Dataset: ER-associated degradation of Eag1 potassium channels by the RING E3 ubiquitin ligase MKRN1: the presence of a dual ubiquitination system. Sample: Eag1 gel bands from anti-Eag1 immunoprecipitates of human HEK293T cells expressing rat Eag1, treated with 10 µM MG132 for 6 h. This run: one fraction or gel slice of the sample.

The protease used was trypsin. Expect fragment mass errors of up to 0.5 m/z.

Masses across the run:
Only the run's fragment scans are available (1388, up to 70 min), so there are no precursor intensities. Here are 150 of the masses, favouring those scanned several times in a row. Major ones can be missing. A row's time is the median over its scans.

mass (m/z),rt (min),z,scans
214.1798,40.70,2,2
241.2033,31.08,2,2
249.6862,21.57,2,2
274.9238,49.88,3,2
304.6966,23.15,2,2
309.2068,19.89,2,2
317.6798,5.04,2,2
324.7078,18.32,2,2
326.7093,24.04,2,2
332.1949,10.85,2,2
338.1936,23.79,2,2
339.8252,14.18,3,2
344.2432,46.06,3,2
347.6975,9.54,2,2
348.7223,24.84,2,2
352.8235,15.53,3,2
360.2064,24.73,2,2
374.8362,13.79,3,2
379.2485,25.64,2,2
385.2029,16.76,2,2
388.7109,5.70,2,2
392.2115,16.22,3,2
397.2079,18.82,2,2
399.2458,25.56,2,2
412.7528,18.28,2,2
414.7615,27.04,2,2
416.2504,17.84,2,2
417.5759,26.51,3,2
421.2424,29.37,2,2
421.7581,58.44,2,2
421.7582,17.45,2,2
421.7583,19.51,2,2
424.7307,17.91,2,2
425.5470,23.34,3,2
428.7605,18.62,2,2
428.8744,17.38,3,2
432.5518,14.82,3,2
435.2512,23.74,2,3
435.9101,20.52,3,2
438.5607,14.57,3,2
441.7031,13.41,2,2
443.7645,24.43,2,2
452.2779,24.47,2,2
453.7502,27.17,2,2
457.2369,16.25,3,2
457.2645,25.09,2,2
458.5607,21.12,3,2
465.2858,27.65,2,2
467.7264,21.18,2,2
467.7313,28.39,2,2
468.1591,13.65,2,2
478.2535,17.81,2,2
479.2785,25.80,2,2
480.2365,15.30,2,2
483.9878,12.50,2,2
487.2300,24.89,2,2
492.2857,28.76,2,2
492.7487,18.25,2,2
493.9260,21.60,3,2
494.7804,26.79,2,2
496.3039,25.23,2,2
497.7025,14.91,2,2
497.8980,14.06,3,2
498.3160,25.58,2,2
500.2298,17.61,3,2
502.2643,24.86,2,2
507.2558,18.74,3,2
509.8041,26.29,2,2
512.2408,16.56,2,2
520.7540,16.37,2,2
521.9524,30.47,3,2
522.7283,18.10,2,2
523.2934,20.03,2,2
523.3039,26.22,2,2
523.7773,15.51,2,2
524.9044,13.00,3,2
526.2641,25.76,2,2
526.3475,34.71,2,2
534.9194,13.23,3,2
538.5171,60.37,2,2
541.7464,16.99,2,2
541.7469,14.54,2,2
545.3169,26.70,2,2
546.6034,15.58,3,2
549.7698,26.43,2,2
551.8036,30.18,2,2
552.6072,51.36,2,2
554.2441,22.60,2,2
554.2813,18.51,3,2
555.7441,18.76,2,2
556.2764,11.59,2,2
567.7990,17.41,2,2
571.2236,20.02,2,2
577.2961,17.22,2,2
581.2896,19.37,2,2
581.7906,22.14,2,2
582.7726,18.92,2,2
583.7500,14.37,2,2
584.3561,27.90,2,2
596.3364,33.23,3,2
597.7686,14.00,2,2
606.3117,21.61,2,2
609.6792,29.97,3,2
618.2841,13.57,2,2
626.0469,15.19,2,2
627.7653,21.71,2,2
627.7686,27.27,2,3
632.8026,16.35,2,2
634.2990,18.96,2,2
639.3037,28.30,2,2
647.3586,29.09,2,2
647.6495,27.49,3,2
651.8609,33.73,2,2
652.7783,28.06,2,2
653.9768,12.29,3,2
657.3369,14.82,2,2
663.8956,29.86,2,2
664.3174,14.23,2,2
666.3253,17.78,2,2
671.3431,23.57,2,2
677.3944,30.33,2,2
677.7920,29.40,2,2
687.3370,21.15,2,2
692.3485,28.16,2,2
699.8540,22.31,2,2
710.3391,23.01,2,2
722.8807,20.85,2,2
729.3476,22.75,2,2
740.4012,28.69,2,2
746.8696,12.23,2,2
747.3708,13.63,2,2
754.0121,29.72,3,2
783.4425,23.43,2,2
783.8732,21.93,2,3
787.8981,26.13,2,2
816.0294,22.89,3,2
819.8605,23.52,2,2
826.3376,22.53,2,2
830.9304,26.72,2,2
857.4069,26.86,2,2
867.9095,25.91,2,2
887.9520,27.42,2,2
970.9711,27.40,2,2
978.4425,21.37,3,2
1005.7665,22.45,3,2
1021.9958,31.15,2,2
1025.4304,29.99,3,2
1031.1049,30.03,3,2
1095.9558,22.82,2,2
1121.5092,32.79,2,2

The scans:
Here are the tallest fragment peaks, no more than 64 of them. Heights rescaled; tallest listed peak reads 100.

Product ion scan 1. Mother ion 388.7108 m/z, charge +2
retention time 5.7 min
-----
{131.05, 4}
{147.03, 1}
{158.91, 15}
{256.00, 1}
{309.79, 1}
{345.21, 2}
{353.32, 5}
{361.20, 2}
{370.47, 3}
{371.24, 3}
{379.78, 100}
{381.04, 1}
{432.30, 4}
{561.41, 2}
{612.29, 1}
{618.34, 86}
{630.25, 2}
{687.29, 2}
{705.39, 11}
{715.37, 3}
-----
Candidates:
1. ASGEATLK | almost certain
Matched peaks: 147.03 y1, 361.20 y3, 432.30 y4, 561.41 y5, 618.34 y6, 705.39 y7, 353.32 y7++, 158.91 b2, 345.21 b4, 630.25 b7, 687.29 y7-H2O, 612.29 b7-H2O, 131.05 a2, 379.78 precursor-H2O++

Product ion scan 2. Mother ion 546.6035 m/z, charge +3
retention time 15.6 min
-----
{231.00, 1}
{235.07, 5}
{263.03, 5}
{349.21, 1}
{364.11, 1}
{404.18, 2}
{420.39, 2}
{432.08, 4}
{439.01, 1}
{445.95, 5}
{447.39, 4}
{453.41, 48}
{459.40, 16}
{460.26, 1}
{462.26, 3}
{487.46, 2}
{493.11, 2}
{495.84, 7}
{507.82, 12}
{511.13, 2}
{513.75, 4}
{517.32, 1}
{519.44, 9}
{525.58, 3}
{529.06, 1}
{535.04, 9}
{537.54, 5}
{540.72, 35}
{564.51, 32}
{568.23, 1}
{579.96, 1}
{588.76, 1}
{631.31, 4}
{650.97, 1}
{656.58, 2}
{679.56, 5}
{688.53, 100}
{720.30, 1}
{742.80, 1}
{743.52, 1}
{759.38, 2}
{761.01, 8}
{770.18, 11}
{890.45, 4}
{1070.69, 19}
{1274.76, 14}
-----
Candidates:
1. VYTM[Oxidation]GPPREELSSR | almost certain
Matched peaks: 462.26 y4, 487.46 y8++, 1070.69 y9, 564.51 y10++, 1274.76 y11, 688.53 y12++, 459.40 y12+++, 770.18 y13++, 513.75 y13+++, 263.03 b2, 679.56 y12-H2O++, 453.41 y12-H2O+++, 761.01 y13-H2O++, 507.82 y13-H2O+++, 235.07 a2, 540.72 precursor-H2O+++

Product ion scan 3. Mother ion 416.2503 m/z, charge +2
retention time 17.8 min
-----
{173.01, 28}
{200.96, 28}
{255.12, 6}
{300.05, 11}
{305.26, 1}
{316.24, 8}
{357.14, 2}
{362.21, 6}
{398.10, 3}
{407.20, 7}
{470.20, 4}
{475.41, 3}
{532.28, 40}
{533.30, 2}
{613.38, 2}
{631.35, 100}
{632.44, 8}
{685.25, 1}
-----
Candidates:
1. SLVGLGGTK | almost certain
Matched peaks: 305.26 y3, 362.21 y4, 475.41 y5, 532.28 y6, 631.35 y7, 316.24 y7++, 200.96 b2, 300.05 b3, 357.14 b4, 470.20 b5, 685.25 b8, 613.38 y7-H2O, 173.01 a2, 407.20 precursor-H2O++, 533.30 y6 M+1, 632.44 y7 M+1

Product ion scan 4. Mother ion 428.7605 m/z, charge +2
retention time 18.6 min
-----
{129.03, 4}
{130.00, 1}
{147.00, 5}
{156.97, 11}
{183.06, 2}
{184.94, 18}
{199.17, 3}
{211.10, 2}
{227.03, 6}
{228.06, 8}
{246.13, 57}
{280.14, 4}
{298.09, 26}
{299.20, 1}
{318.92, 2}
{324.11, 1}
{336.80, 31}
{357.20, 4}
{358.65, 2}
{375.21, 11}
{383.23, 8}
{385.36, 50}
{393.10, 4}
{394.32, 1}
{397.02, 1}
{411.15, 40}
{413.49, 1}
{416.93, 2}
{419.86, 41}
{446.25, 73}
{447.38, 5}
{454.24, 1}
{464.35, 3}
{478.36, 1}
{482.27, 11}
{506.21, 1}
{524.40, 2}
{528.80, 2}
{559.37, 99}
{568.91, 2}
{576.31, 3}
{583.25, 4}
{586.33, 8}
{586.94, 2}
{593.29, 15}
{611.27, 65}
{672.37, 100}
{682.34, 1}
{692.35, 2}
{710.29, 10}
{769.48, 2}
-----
Candidates:
1. SPILAEVK | almost certain
Matched peaks: 147.00 y1, 246.13 y2, 375.21 y3, 446.25 y4, 559.37 y5, 672.37 y6, 336.80 y6++, 769.48 y7, 385.36 y7++, 184.94 b2, 298.09 b3, 411.15 b4, 482.27 b5, 611.27 b6, 710.29 b7, 129.03 y1-H2O, 228.06 y2-H2O, 357.20 y3-H2O, 393.10 b4-H2O, 464.35 b5-H2O, 593.29 b6-H2O, 156.97 a2, 383.23 a4, 583.25 a6, 419.86 precursor-H2O++, 447.38 y4 M+1

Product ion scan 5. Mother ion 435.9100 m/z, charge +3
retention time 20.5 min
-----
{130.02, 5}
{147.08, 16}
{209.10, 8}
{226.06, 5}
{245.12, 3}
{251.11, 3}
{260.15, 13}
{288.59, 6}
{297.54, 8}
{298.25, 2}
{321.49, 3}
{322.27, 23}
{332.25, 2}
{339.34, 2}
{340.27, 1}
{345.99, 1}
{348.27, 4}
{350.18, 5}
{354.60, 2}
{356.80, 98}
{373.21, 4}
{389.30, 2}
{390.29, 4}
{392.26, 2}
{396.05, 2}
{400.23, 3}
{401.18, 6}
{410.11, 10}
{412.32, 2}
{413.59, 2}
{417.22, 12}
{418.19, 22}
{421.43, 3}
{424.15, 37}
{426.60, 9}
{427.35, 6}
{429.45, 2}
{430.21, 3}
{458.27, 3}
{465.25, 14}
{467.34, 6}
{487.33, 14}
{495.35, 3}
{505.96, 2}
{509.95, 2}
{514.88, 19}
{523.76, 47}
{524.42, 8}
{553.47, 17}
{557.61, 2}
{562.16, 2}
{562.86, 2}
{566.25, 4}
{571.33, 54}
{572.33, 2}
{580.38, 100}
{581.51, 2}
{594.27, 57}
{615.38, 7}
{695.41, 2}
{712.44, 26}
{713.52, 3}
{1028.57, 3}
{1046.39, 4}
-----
Candidates:
1. HLVDEPQNLIK | almost certain
Matched peaks: 147.08 y1, 260.15 y2, 373.21 y3, 487.33 y4, 615.38 y5, 712.44 y6, 356.80 y6++, 421.43 y7++, 251.11 b2, 350.18 b3, 465.25 b4, 594.27 b5, 410.11 b7++, 467.34 b8++, 1046.39 b9, 523.76 b9++, 580.38 b10++, 695.41 y6-NH3, 458.27 b8-H2O++, 514.88 b9-H2O++, 571.33 b10-H2O++, 322.27 a3, 713.52 y6 M+1

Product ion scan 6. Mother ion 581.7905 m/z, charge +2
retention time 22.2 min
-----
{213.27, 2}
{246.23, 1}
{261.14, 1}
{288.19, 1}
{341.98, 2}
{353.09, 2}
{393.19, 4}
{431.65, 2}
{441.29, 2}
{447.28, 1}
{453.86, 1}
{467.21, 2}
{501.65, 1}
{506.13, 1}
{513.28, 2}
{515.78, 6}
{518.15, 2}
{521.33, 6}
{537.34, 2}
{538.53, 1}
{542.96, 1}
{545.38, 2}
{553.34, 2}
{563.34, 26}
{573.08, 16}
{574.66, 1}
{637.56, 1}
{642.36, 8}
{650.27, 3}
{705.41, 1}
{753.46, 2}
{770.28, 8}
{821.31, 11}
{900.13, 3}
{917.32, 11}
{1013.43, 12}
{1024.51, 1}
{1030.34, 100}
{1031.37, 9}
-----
Candidates:
1. VLEGNEQFIN | almost certain
Matched peaks: 393.19 y3, 521.33 y4, 650.27 y5, 821.31 y7, 341.98 b3, 642.36 b6, 770.28 b7, 917.32 b8, 1030.34 b9, 1013.43 b9-NH3, 573.08 precursor-H2O++, 1031.37 b9 M+1

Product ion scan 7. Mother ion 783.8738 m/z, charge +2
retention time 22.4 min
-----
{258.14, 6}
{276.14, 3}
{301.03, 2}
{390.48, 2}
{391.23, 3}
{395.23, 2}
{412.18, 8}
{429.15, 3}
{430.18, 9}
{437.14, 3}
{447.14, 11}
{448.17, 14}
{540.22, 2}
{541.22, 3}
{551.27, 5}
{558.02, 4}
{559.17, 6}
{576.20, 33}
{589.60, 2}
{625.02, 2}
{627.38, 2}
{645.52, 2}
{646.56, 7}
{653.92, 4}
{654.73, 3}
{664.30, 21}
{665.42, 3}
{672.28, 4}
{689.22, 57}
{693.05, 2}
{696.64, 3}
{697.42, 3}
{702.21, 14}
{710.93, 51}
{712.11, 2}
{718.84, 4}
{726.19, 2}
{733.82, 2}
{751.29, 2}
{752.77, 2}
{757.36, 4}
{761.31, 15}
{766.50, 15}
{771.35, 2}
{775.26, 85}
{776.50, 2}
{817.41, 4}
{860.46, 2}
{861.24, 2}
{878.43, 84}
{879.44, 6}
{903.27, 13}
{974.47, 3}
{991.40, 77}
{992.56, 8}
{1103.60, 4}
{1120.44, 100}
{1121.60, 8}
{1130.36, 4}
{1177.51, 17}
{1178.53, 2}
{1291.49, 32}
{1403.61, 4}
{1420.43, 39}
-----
Candidates:
1. LGEHNIDVLEGNEQ | almost certain
Matched peaks: 276.14 y2, 447.14 y4, 576.20 y5, 689.22 y6, 903.27 y8, 1130.36 y10, 437.14 b4, 551.27 b5, 664.30 b6, 878.43 b8, 991.40 b9, 1120.44 b10, 1177.51 b11, 1291.49 b12, 1420.43 b13, 710.93 b13++, 258.14 y2-H2O, 429.15 y4-H2O, 430.18 y4-NH3, 559.17 y5-NH3, 672.28 y6-NH3, 771.35 y7-NH3, 761.31 b7-H2O, 860.46 b8-H2O, 974.47 b9-NH3, 1103.60 b10-NH3, 1403.61 b13-NH3, 702.21 b13-NH3++ or b13-H2O++, 775.26 precursor-H2O++, 665.42 b6 M+1, 879.44 b8 M+1, 992.56 b9 M+1, 1121.60 b10 M+1, 1178.53 b11 M+1

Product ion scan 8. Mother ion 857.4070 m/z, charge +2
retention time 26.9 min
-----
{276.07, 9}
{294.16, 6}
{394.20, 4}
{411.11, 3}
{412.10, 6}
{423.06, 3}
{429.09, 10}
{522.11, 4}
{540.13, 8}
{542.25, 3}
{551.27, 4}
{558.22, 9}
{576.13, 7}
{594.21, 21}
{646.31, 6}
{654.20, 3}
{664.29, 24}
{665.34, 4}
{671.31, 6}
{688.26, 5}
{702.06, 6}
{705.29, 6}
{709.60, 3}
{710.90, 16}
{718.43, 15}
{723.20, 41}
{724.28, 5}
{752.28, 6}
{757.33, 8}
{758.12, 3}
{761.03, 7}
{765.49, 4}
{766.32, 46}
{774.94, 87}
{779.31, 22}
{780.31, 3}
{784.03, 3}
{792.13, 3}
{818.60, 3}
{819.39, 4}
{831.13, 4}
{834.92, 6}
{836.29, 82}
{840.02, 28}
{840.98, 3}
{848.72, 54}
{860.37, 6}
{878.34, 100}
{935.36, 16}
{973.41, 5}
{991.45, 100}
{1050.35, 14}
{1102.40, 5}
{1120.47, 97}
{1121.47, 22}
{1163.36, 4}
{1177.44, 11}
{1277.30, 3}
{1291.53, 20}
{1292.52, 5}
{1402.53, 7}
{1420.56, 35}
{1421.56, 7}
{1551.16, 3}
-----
Relative to scan 7, this peptide measures about 147.07 Da heavier. Shared peaks include scan 7's b6, b8, b9, b10, b11, b12, b13 and b13++. Moved by the same mass: that scan's y2 to 423.06 (y3 here), y4 to 594.21 (y5 here), y5 to 723.20 (y6 here), y6 to 836.29 (y7 here), y8 to 1050.35 (y9 here).
Candidates:
1. LGEHNIDVLEGNEQF | almost certain
Matched peaks: 294.16 y2, 423.06 y3, 594.21 y5, 723.20 y6, 836.29 y7, 935.36 y8, 1050.35 y9, 1163.36 y10, 551.27 b5, 664.29 b6, 779.31 b7, 878.34 b8, 991.45 b9, 1120.47 b10, 1177.44 b11, 1291.53 b12, 1420.56 b13, 710.90 b13++, 774.94 b14++, 276.07 y2-H2O, 576.13 y5-H2O, 705.29 y6-H2O, 860.37 b8-H2O, 973.41 b9-H2O, 1102.40 b10-H2O, 1402.53 b13-H2O, 848.72 precursor-H2O++, 665.34 b6 M+1, 724.28 y6 M+1, 780.31 b7 M+1, 1121.47 b10 M+1, 1292.52 b12 M+1, 1421.56 b13 M+1

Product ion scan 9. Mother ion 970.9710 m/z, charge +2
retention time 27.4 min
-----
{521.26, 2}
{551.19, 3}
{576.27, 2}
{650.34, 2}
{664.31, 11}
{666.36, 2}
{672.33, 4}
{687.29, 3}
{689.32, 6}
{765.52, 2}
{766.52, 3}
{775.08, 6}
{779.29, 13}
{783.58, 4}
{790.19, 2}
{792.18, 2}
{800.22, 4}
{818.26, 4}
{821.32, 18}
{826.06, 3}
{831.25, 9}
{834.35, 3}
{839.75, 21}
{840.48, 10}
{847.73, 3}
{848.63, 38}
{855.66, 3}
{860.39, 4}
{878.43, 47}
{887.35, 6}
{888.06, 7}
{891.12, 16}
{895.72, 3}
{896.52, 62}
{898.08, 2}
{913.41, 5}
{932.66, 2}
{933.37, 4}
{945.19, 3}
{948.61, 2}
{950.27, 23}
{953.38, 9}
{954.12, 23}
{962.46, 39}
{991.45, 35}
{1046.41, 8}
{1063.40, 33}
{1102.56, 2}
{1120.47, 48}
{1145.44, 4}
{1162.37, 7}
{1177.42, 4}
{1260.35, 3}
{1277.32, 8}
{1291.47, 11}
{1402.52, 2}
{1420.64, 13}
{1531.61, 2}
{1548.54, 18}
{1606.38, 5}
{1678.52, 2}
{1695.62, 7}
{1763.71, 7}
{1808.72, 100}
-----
Against scan 8, the neutral mass is about 227.13 Da heavier. The peaks in common include scan 8's b6, b7, b8, b9, b10, b11, b12 and b13. Shifted by that mass: scan 8's y2 to 521.26 (y4 here), y3 to 650.34 (y5 here), y5 to 821.32 (y7 here), y6 to 950.27 (y8 here), y7 to 1063.40 (y9 here).
Candidates:
1. LGEHNIDVLEGNEQFIN | almost certain
Matched peaks: 521.26 y4, 650.34 y5, 821.32 y7, 950.27 y8, 1063.40 y9, 1162.37 y10, 1277.32 y11, 551.19 b5, 664.31 b6, 779.29 b7, 878.43 b8, 991.45 b9, 1120.47 b10, 1177.42 b11, 1291.47 b12, 1420.64 b13, 1548.54 b14, 1695.62 b15, 848.63 b15++, 1808.72 b16, 933.37 y8-NH3, 1046.41 y9-NH3, 1145.44 y10-NH3, 1260.35 y11-NH3, 860.39 b8-H2O, 1102.56 b10-H2O, 1402.52 b13-H2O, 1531.61 b14-NH3

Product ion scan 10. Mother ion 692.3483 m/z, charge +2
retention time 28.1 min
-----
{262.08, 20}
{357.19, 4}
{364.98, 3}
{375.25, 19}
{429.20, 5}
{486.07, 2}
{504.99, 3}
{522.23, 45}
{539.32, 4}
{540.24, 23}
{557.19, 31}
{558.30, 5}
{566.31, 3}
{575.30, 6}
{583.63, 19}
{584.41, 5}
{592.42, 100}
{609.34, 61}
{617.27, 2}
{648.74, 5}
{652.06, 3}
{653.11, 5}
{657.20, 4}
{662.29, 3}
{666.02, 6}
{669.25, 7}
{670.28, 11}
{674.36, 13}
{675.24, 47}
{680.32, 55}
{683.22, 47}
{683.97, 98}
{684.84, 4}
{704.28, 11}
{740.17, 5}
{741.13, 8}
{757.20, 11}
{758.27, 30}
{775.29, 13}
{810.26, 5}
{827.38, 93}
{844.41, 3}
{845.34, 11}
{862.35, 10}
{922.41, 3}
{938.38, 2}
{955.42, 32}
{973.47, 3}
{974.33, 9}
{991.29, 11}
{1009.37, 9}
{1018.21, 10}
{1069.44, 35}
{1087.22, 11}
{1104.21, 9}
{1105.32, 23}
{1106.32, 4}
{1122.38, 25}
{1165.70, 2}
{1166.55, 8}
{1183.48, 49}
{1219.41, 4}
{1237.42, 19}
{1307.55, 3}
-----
Candidates:
1. SLNNQFASFIDK | almost certain
Matched peaks: 262.08 y2, 375.25 y3, 522.23 y4, 609.34 y5, 680.32 y6, 827.38 y7, 955.42 y8, 1069.44 y9, 1183.48 y10, 592.42 y10++, 648.74 y11++, 429.20 b4, 557.19 b5, 704.28 b6, 775.29 b7, 862.35 b8, 1009.37 b9, 1122.38 b10, 1237.42 b11, 357.19 y3-H2O, 662.29 y6-H2O, 810.26 y7-NH3, 938.38 y8-NH3, 1166.55 y10-NH3, 539.32 b5-H2O, 540.24 b5-NH3, 757.20 b7-H2O, 758.27 b7-NH3, 844.41 b8-H2O, 845.34 b8-NH3, 1219.41 b11-H2O, 683.22 precursor-H2O++, 558.30 b5 M+1

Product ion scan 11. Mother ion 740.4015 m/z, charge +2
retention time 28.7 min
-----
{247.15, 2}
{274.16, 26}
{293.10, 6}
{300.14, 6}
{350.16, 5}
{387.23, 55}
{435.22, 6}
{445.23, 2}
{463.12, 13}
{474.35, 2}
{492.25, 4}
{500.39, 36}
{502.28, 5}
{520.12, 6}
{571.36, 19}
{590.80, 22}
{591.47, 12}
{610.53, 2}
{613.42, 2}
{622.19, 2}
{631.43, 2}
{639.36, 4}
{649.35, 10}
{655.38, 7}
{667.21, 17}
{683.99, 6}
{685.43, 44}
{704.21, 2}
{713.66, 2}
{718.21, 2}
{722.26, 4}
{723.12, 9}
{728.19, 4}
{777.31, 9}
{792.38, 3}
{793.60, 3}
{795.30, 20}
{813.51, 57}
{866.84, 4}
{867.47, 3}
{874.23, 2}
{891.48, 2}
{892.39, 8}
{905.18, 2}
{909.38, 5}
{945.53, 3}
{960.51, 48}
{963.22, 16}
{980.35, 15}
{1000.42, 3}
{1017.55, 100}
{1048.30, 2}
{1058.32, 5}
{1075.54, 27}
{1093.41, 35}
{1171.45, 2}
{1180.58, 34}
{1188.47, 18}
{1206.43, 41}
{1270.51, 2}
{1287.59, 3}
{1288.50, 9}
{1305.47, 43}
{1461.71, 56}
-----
Candidates:
1. LGEYGFQNALIVR | almost certain
Matched peaks: 274.16 y2, 387.23 y3, 500.39 y4, 571.36 y5, 685.43 y6, 813.51 y7, 960.51 y8, 1017.55 y9, 1180.58 y10, 590.80 y10++, 655.38 y11++, 683.99 y12++, 300.14 b3, 463.12 b4, 520.12 b5, 667.21 b6, 795.30 b7, 909.38 b8, 980.35 b9, 1093.41 b10, 1206.43 b11, 1000.42 y9-NH3, 445.23 b4-H2O, 502.28 b5-H2O, 649.35 b6-H2O, 777.31 b7-H2O, 891.48 b8-H2O, 892.39 b8-NH3, 963.22 b9-NH3, 1075.54 b10-H2O, 1188.47 b11-H2O, 1287.59 b12-H2O, 1288.50 b12-NH3, 435.22 a4, 492.25 a5

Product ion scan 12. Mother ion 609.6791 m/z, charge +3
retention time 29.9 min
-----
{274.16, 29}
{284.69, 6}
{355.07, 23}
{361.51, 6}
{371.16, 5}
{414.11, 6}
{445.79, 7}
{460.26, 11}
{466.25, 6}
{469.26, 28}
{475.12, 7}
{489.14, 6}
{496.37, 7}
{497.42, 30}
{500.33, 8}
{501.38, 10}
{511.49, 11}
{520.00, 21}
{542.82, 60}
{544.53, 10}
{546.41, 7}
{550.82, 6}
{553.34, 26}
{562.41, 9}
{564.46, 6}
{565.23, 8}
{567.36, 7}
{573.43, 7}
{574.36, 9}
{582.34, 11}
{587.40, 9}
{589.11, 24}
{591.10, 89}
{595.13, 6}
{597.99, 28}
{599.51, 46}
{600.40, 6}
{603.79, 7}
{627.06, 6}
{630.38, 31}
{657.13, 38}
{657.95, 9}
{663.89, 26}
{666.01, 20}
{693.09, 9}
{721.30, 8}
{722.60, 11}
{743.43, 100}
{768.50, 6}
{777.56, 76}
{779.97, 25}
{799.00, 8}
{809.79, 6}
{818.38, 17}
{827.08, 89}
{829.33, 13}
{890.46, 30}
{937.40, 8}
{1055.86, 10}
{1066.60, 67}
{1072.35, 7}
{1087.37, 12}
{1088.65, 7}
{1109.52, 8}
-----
Candidates:
1. RGLVAPQNTFLENIVR | almost certain
Matched peaks: 274.16 y2, 501.38 y4, 630.38 y5, 743.43 y6, 890.46 y7, 445.79 y7++, 496.37 y8++, 553.34 y9++, 666.01 y11++, 497.42 b5, 937.40 b9, 469.26 b9++, 542.82 b10++, 599.51 b11++, 663.89 b12++, 777.56 b14++, 827.08 b15++, 1088.65 y9-NH3, 544.53 y9-H2O++, 460.26 b9-H2O++, 1066.60 b10-H2O, 768.50 b14-H2O++, 603.79 precursor-H2O+++

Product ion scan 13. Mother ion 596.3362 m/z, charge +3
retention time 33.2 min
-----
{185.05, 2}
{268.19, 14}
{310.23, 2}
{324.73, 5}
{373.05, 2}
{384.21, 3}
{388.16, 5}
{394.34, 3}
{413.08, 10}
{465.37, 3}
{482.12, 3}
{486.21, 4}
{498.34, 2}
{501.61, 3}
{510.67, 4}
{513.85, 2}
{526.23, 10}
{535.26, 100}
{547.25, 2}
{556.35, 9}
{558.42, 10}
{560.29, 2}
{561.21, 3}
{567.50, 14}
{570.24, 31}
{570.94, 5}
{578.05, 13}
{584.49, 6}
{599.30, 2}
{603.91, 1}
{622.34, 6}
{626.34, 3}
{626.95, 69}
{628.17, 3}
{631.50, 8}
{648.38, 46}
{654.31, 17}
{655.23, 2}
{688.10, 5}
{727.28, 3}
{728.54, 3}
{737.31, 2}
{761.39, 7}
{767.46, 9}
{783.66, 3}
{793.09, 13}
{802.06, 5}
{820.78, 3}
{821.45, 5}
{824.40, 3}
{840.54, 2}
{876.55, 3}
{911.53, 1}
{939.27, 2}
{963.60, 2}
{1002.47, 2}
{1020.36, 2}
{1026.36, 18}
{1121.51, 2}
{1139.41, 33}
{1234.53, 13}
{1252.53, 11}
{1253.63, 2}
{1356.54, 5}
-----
Candidates:
1. LAEVLQLGSDILPQYK | almost certain
Matched peaks: 535.26 y4, 268.19 y4++, 648.38 y5, 324.73 y5++, 761.39 y6, 876.55 y7, 482.12 y8++, 510.67 y9++, 567.50 y10++, 631.50 y11++, 688.10 y12++, 802.06 y14++, 185.05 b2, 413.08 b4, 526.23 b5, 654.31 b6, 767.46 b7, 824.40 b8, 911.53 b9, 1026.36 b10, 513.85 b10++, 1139.41 b11, 570.24 b11++, 1252.53 b12, 626.95 b12++, 820.78 b15++, 558.42 y10-H2O++, 622.34 y11-H2O++, 793.09 y14-H2O++, 561.21 b11-H2O++, 1234.53 b12-H2O, 626.34 a6, 655.23 b6 M+1, 1253.63 b12 M+1

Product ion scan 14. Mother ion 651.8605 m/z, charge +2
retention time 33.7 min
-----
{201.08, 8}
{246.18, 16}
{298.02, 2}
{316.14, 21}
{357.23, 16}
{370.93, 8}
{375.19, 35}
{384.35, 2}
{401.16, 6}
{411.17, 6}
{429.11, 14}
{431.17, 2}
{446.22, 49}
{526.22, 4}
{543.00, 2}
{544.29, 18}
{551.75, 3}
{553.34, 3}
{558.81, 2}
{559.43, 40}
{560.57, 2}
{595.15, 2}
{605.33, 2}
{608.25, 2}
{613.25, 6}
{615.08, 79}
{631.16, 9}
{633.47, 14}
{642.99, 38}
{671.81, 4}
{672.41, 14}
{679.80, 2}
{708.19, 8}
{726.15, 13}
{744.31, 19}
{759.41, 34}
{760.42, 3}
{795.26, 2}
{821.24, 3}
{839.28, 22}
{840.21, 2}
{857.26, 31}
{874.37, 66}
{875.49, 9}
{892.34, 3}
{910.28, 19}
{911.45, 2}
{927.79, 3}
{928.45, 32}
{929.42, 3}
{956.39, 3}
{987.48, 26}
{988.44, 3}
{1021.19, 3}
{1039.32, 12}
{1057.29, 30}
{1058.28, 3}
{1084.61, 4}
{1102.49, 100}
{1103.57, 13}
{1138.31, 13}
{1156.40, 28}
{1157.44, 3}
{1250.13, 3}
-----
Candidates:
1. SLDLDSIIAEVK | almost certain
Matched peaks: 246.18 y2, 375.19 y3, 446.22 y4, 559.43 y5, 672.41 y6, 759.41 y7, 874.37 y8, 987.48 y9, 1102.49 y10, 551.75 y10++, 608.25 y11++, 201.08 b2, 316.14 b3, 429.11 b4, 544.29 b5, 631.16 b6, 744.31 b7, 928.45 b9, 357.23 y3-H2O, 1084.61 y10-H2O, 298.02 b3-H2O, 411.17 b4-H2O, 526.22 b5-H2O, 613.25 b6-H2O, 401.16 a4, 642.99 precursor-H2O++, 560.57 y5 M+1, 760.42 y7 M+1, 875.49 y8 M+1, 929.42 b9 M+1, 988.44 y9 M+1, 1103.57 y10 M+1

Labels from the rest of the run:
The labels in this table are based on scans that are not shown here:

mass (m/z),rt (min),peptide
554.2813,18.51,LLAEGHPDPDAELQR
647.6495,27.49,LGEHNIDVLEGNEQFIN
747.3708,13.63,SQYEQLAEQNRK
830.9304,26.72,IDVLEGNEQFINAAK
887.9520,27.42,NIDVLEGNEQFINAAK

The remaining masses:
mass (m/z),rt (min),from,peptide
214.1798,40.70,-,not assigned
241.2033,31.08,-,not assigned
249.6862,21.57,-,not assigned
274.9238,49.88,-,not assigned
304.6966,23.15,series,"probably a PEG-type polymer or detergent, in a series with steps of C2H4O"
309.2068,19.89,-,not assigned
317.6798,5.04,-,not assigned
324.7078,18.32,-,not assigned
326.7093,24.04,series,"probably a PEG-type polymer or detergent, in a series with steps of C2H4O"
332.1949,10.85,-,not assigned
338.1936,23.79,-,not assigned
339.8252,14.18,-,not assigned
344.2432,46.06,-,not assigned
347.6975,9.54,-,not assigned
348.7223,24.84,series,"probably a PEG-type polymer or detergent, in a series with steps of C2H4O"
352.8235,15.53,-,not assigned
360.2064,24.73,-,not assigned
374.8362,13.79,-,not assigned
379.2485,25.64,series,"probably a PEG-type polymer or detergent, in a series with steps of C2H4O"
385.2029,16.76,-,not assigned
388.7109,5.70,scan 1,ASGEATLK
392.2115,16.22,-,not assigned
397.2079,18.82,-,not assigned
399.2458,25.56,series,"probably a PEG-type polymer or detergent, in a series with steps of C2H4O"
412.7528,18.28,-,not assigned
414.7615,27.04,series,"probably a PEG-type polymer or detergent, in a series with steps of C2H4O"
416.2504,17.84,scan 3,SLVGLGGTK
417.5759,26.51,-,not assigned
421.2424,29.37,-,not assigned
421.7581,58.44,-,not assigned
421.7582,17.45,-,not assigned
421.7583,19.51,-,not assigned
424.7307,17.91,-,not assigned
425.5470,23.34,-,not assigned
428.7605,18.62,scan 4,SPILAEVK
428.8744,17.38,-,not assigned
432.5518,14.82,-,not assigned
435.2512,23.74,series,"probably a PEG-type polymer or detergent, in a series with steps of C2H4O"
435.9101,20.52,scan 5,HLVDEPQNLIK
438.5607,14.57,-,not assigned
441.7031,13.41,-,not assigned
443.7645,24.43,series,"probably a PEG-type polymer or detergent, in a series with steps of C2H4O"
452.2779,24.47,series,"probably a PEG-type polymer or detergent, in a series with steps of C2H4O"
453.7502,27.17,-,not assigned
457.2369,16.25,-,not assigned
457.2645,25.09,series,"probably a PEG-type polymer or detergent, in a series with steps of C2H4O"
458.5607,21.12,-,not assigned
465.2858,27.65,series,"probably a PEG-type polymer or detergent, in a series with steps of C2H4O"
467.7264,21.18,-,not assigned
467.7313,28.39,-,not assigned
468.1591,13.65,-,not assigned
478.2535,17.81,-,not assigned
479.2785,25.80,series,"probably a PEG-type polymer or detergent, in a series with steps of C2H4O"
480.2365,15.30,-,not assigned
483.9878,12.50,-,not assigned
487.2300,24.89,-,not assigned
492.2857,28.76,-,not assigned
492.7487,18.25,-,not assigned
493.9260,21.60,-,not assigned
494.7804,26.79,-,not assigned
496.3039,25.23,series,"probably a PEG-type polymer or detergent, in a series with steps of C2H4O"
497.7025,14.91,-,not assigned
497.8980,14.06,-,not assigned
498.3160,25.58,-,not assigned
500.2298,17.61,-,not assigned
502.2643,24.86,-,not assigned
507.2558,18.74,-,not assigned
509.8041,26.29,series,"probably a PEG-type polymer or detergent, in a series with steps of C2H4O"
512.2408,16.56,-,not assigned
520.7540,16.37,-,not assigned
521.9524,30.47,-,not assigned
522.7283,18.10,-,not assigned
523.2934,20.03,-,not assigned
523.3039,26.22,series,"probably a PEG-type polymer or detergent, in a series with steps of C2H4O"
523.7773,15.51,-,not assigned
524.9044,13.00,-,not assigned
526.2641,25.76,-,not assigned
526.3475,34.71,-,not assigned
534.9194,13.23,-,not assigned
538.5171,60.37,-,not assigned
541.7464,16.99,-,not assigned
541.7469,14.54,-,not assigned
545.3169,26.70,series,"probably a PEG-type polymer or detergent, in a series with steps of C2H4O"
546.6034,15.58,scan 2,VYTM[Oxidation]GPPREELSSR
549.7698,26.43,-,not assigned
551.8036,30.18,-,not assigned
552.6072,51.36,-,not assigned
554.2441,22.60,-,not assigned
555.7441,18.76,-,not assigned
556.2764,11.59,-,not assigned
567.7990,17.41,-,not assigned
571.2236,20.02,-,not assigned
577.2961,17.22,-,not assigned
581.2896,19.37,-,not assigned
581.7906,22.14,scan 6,VLEGNEQFIN
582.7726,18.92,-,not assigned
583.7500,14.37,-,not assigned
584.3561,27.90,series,"probably a PEG-type polymer or detergent, in a series with steps of C2H4O"
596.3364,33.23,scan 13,LAEVLQLGSDILPQYK
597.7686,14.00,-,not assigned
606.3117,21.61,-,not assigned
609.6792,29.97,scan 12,RGLVAPQNTFLENIVR
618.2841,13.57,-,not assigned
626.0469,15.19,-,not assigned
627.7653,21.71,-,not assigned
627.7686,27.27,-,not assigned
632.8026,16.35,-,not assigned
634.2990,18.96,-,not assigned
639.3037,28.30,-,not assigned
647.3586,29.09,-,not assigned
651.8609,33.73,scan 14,SLDLDSIIAEVK
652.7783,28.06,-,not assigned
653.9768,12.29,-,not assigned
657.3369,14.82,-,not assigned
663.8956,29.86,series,"probably a PEG-type polymer or detergent, in a series with steps of C2H4O"
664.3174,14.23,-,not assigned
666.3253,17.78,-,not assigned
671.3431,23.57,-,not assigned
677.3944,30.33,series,"probably a PEG-type polymer or detergent, in a series with steps of C2H4O"
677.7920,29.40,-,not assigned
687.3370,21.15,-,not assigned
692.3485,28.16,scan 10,SLNNQFASFIDK
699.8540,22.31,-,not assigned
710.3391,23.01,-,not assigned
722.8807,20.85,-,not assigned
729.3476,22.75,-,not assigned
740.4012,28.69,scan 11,LGEYGFQNALIVR
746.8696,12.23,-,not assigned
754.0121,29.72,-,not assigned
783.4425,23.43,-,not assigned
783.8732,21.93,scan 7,LGEHNIDVLEGNEQ
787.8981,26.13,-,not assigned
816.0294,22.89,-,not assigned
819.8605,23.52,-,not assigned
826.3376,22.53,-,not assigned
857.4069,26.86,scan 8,LGEHNIDVLEGNEQF
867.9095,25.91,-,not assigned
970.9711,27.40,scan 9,LGEHNIDVLEGNEQFIN
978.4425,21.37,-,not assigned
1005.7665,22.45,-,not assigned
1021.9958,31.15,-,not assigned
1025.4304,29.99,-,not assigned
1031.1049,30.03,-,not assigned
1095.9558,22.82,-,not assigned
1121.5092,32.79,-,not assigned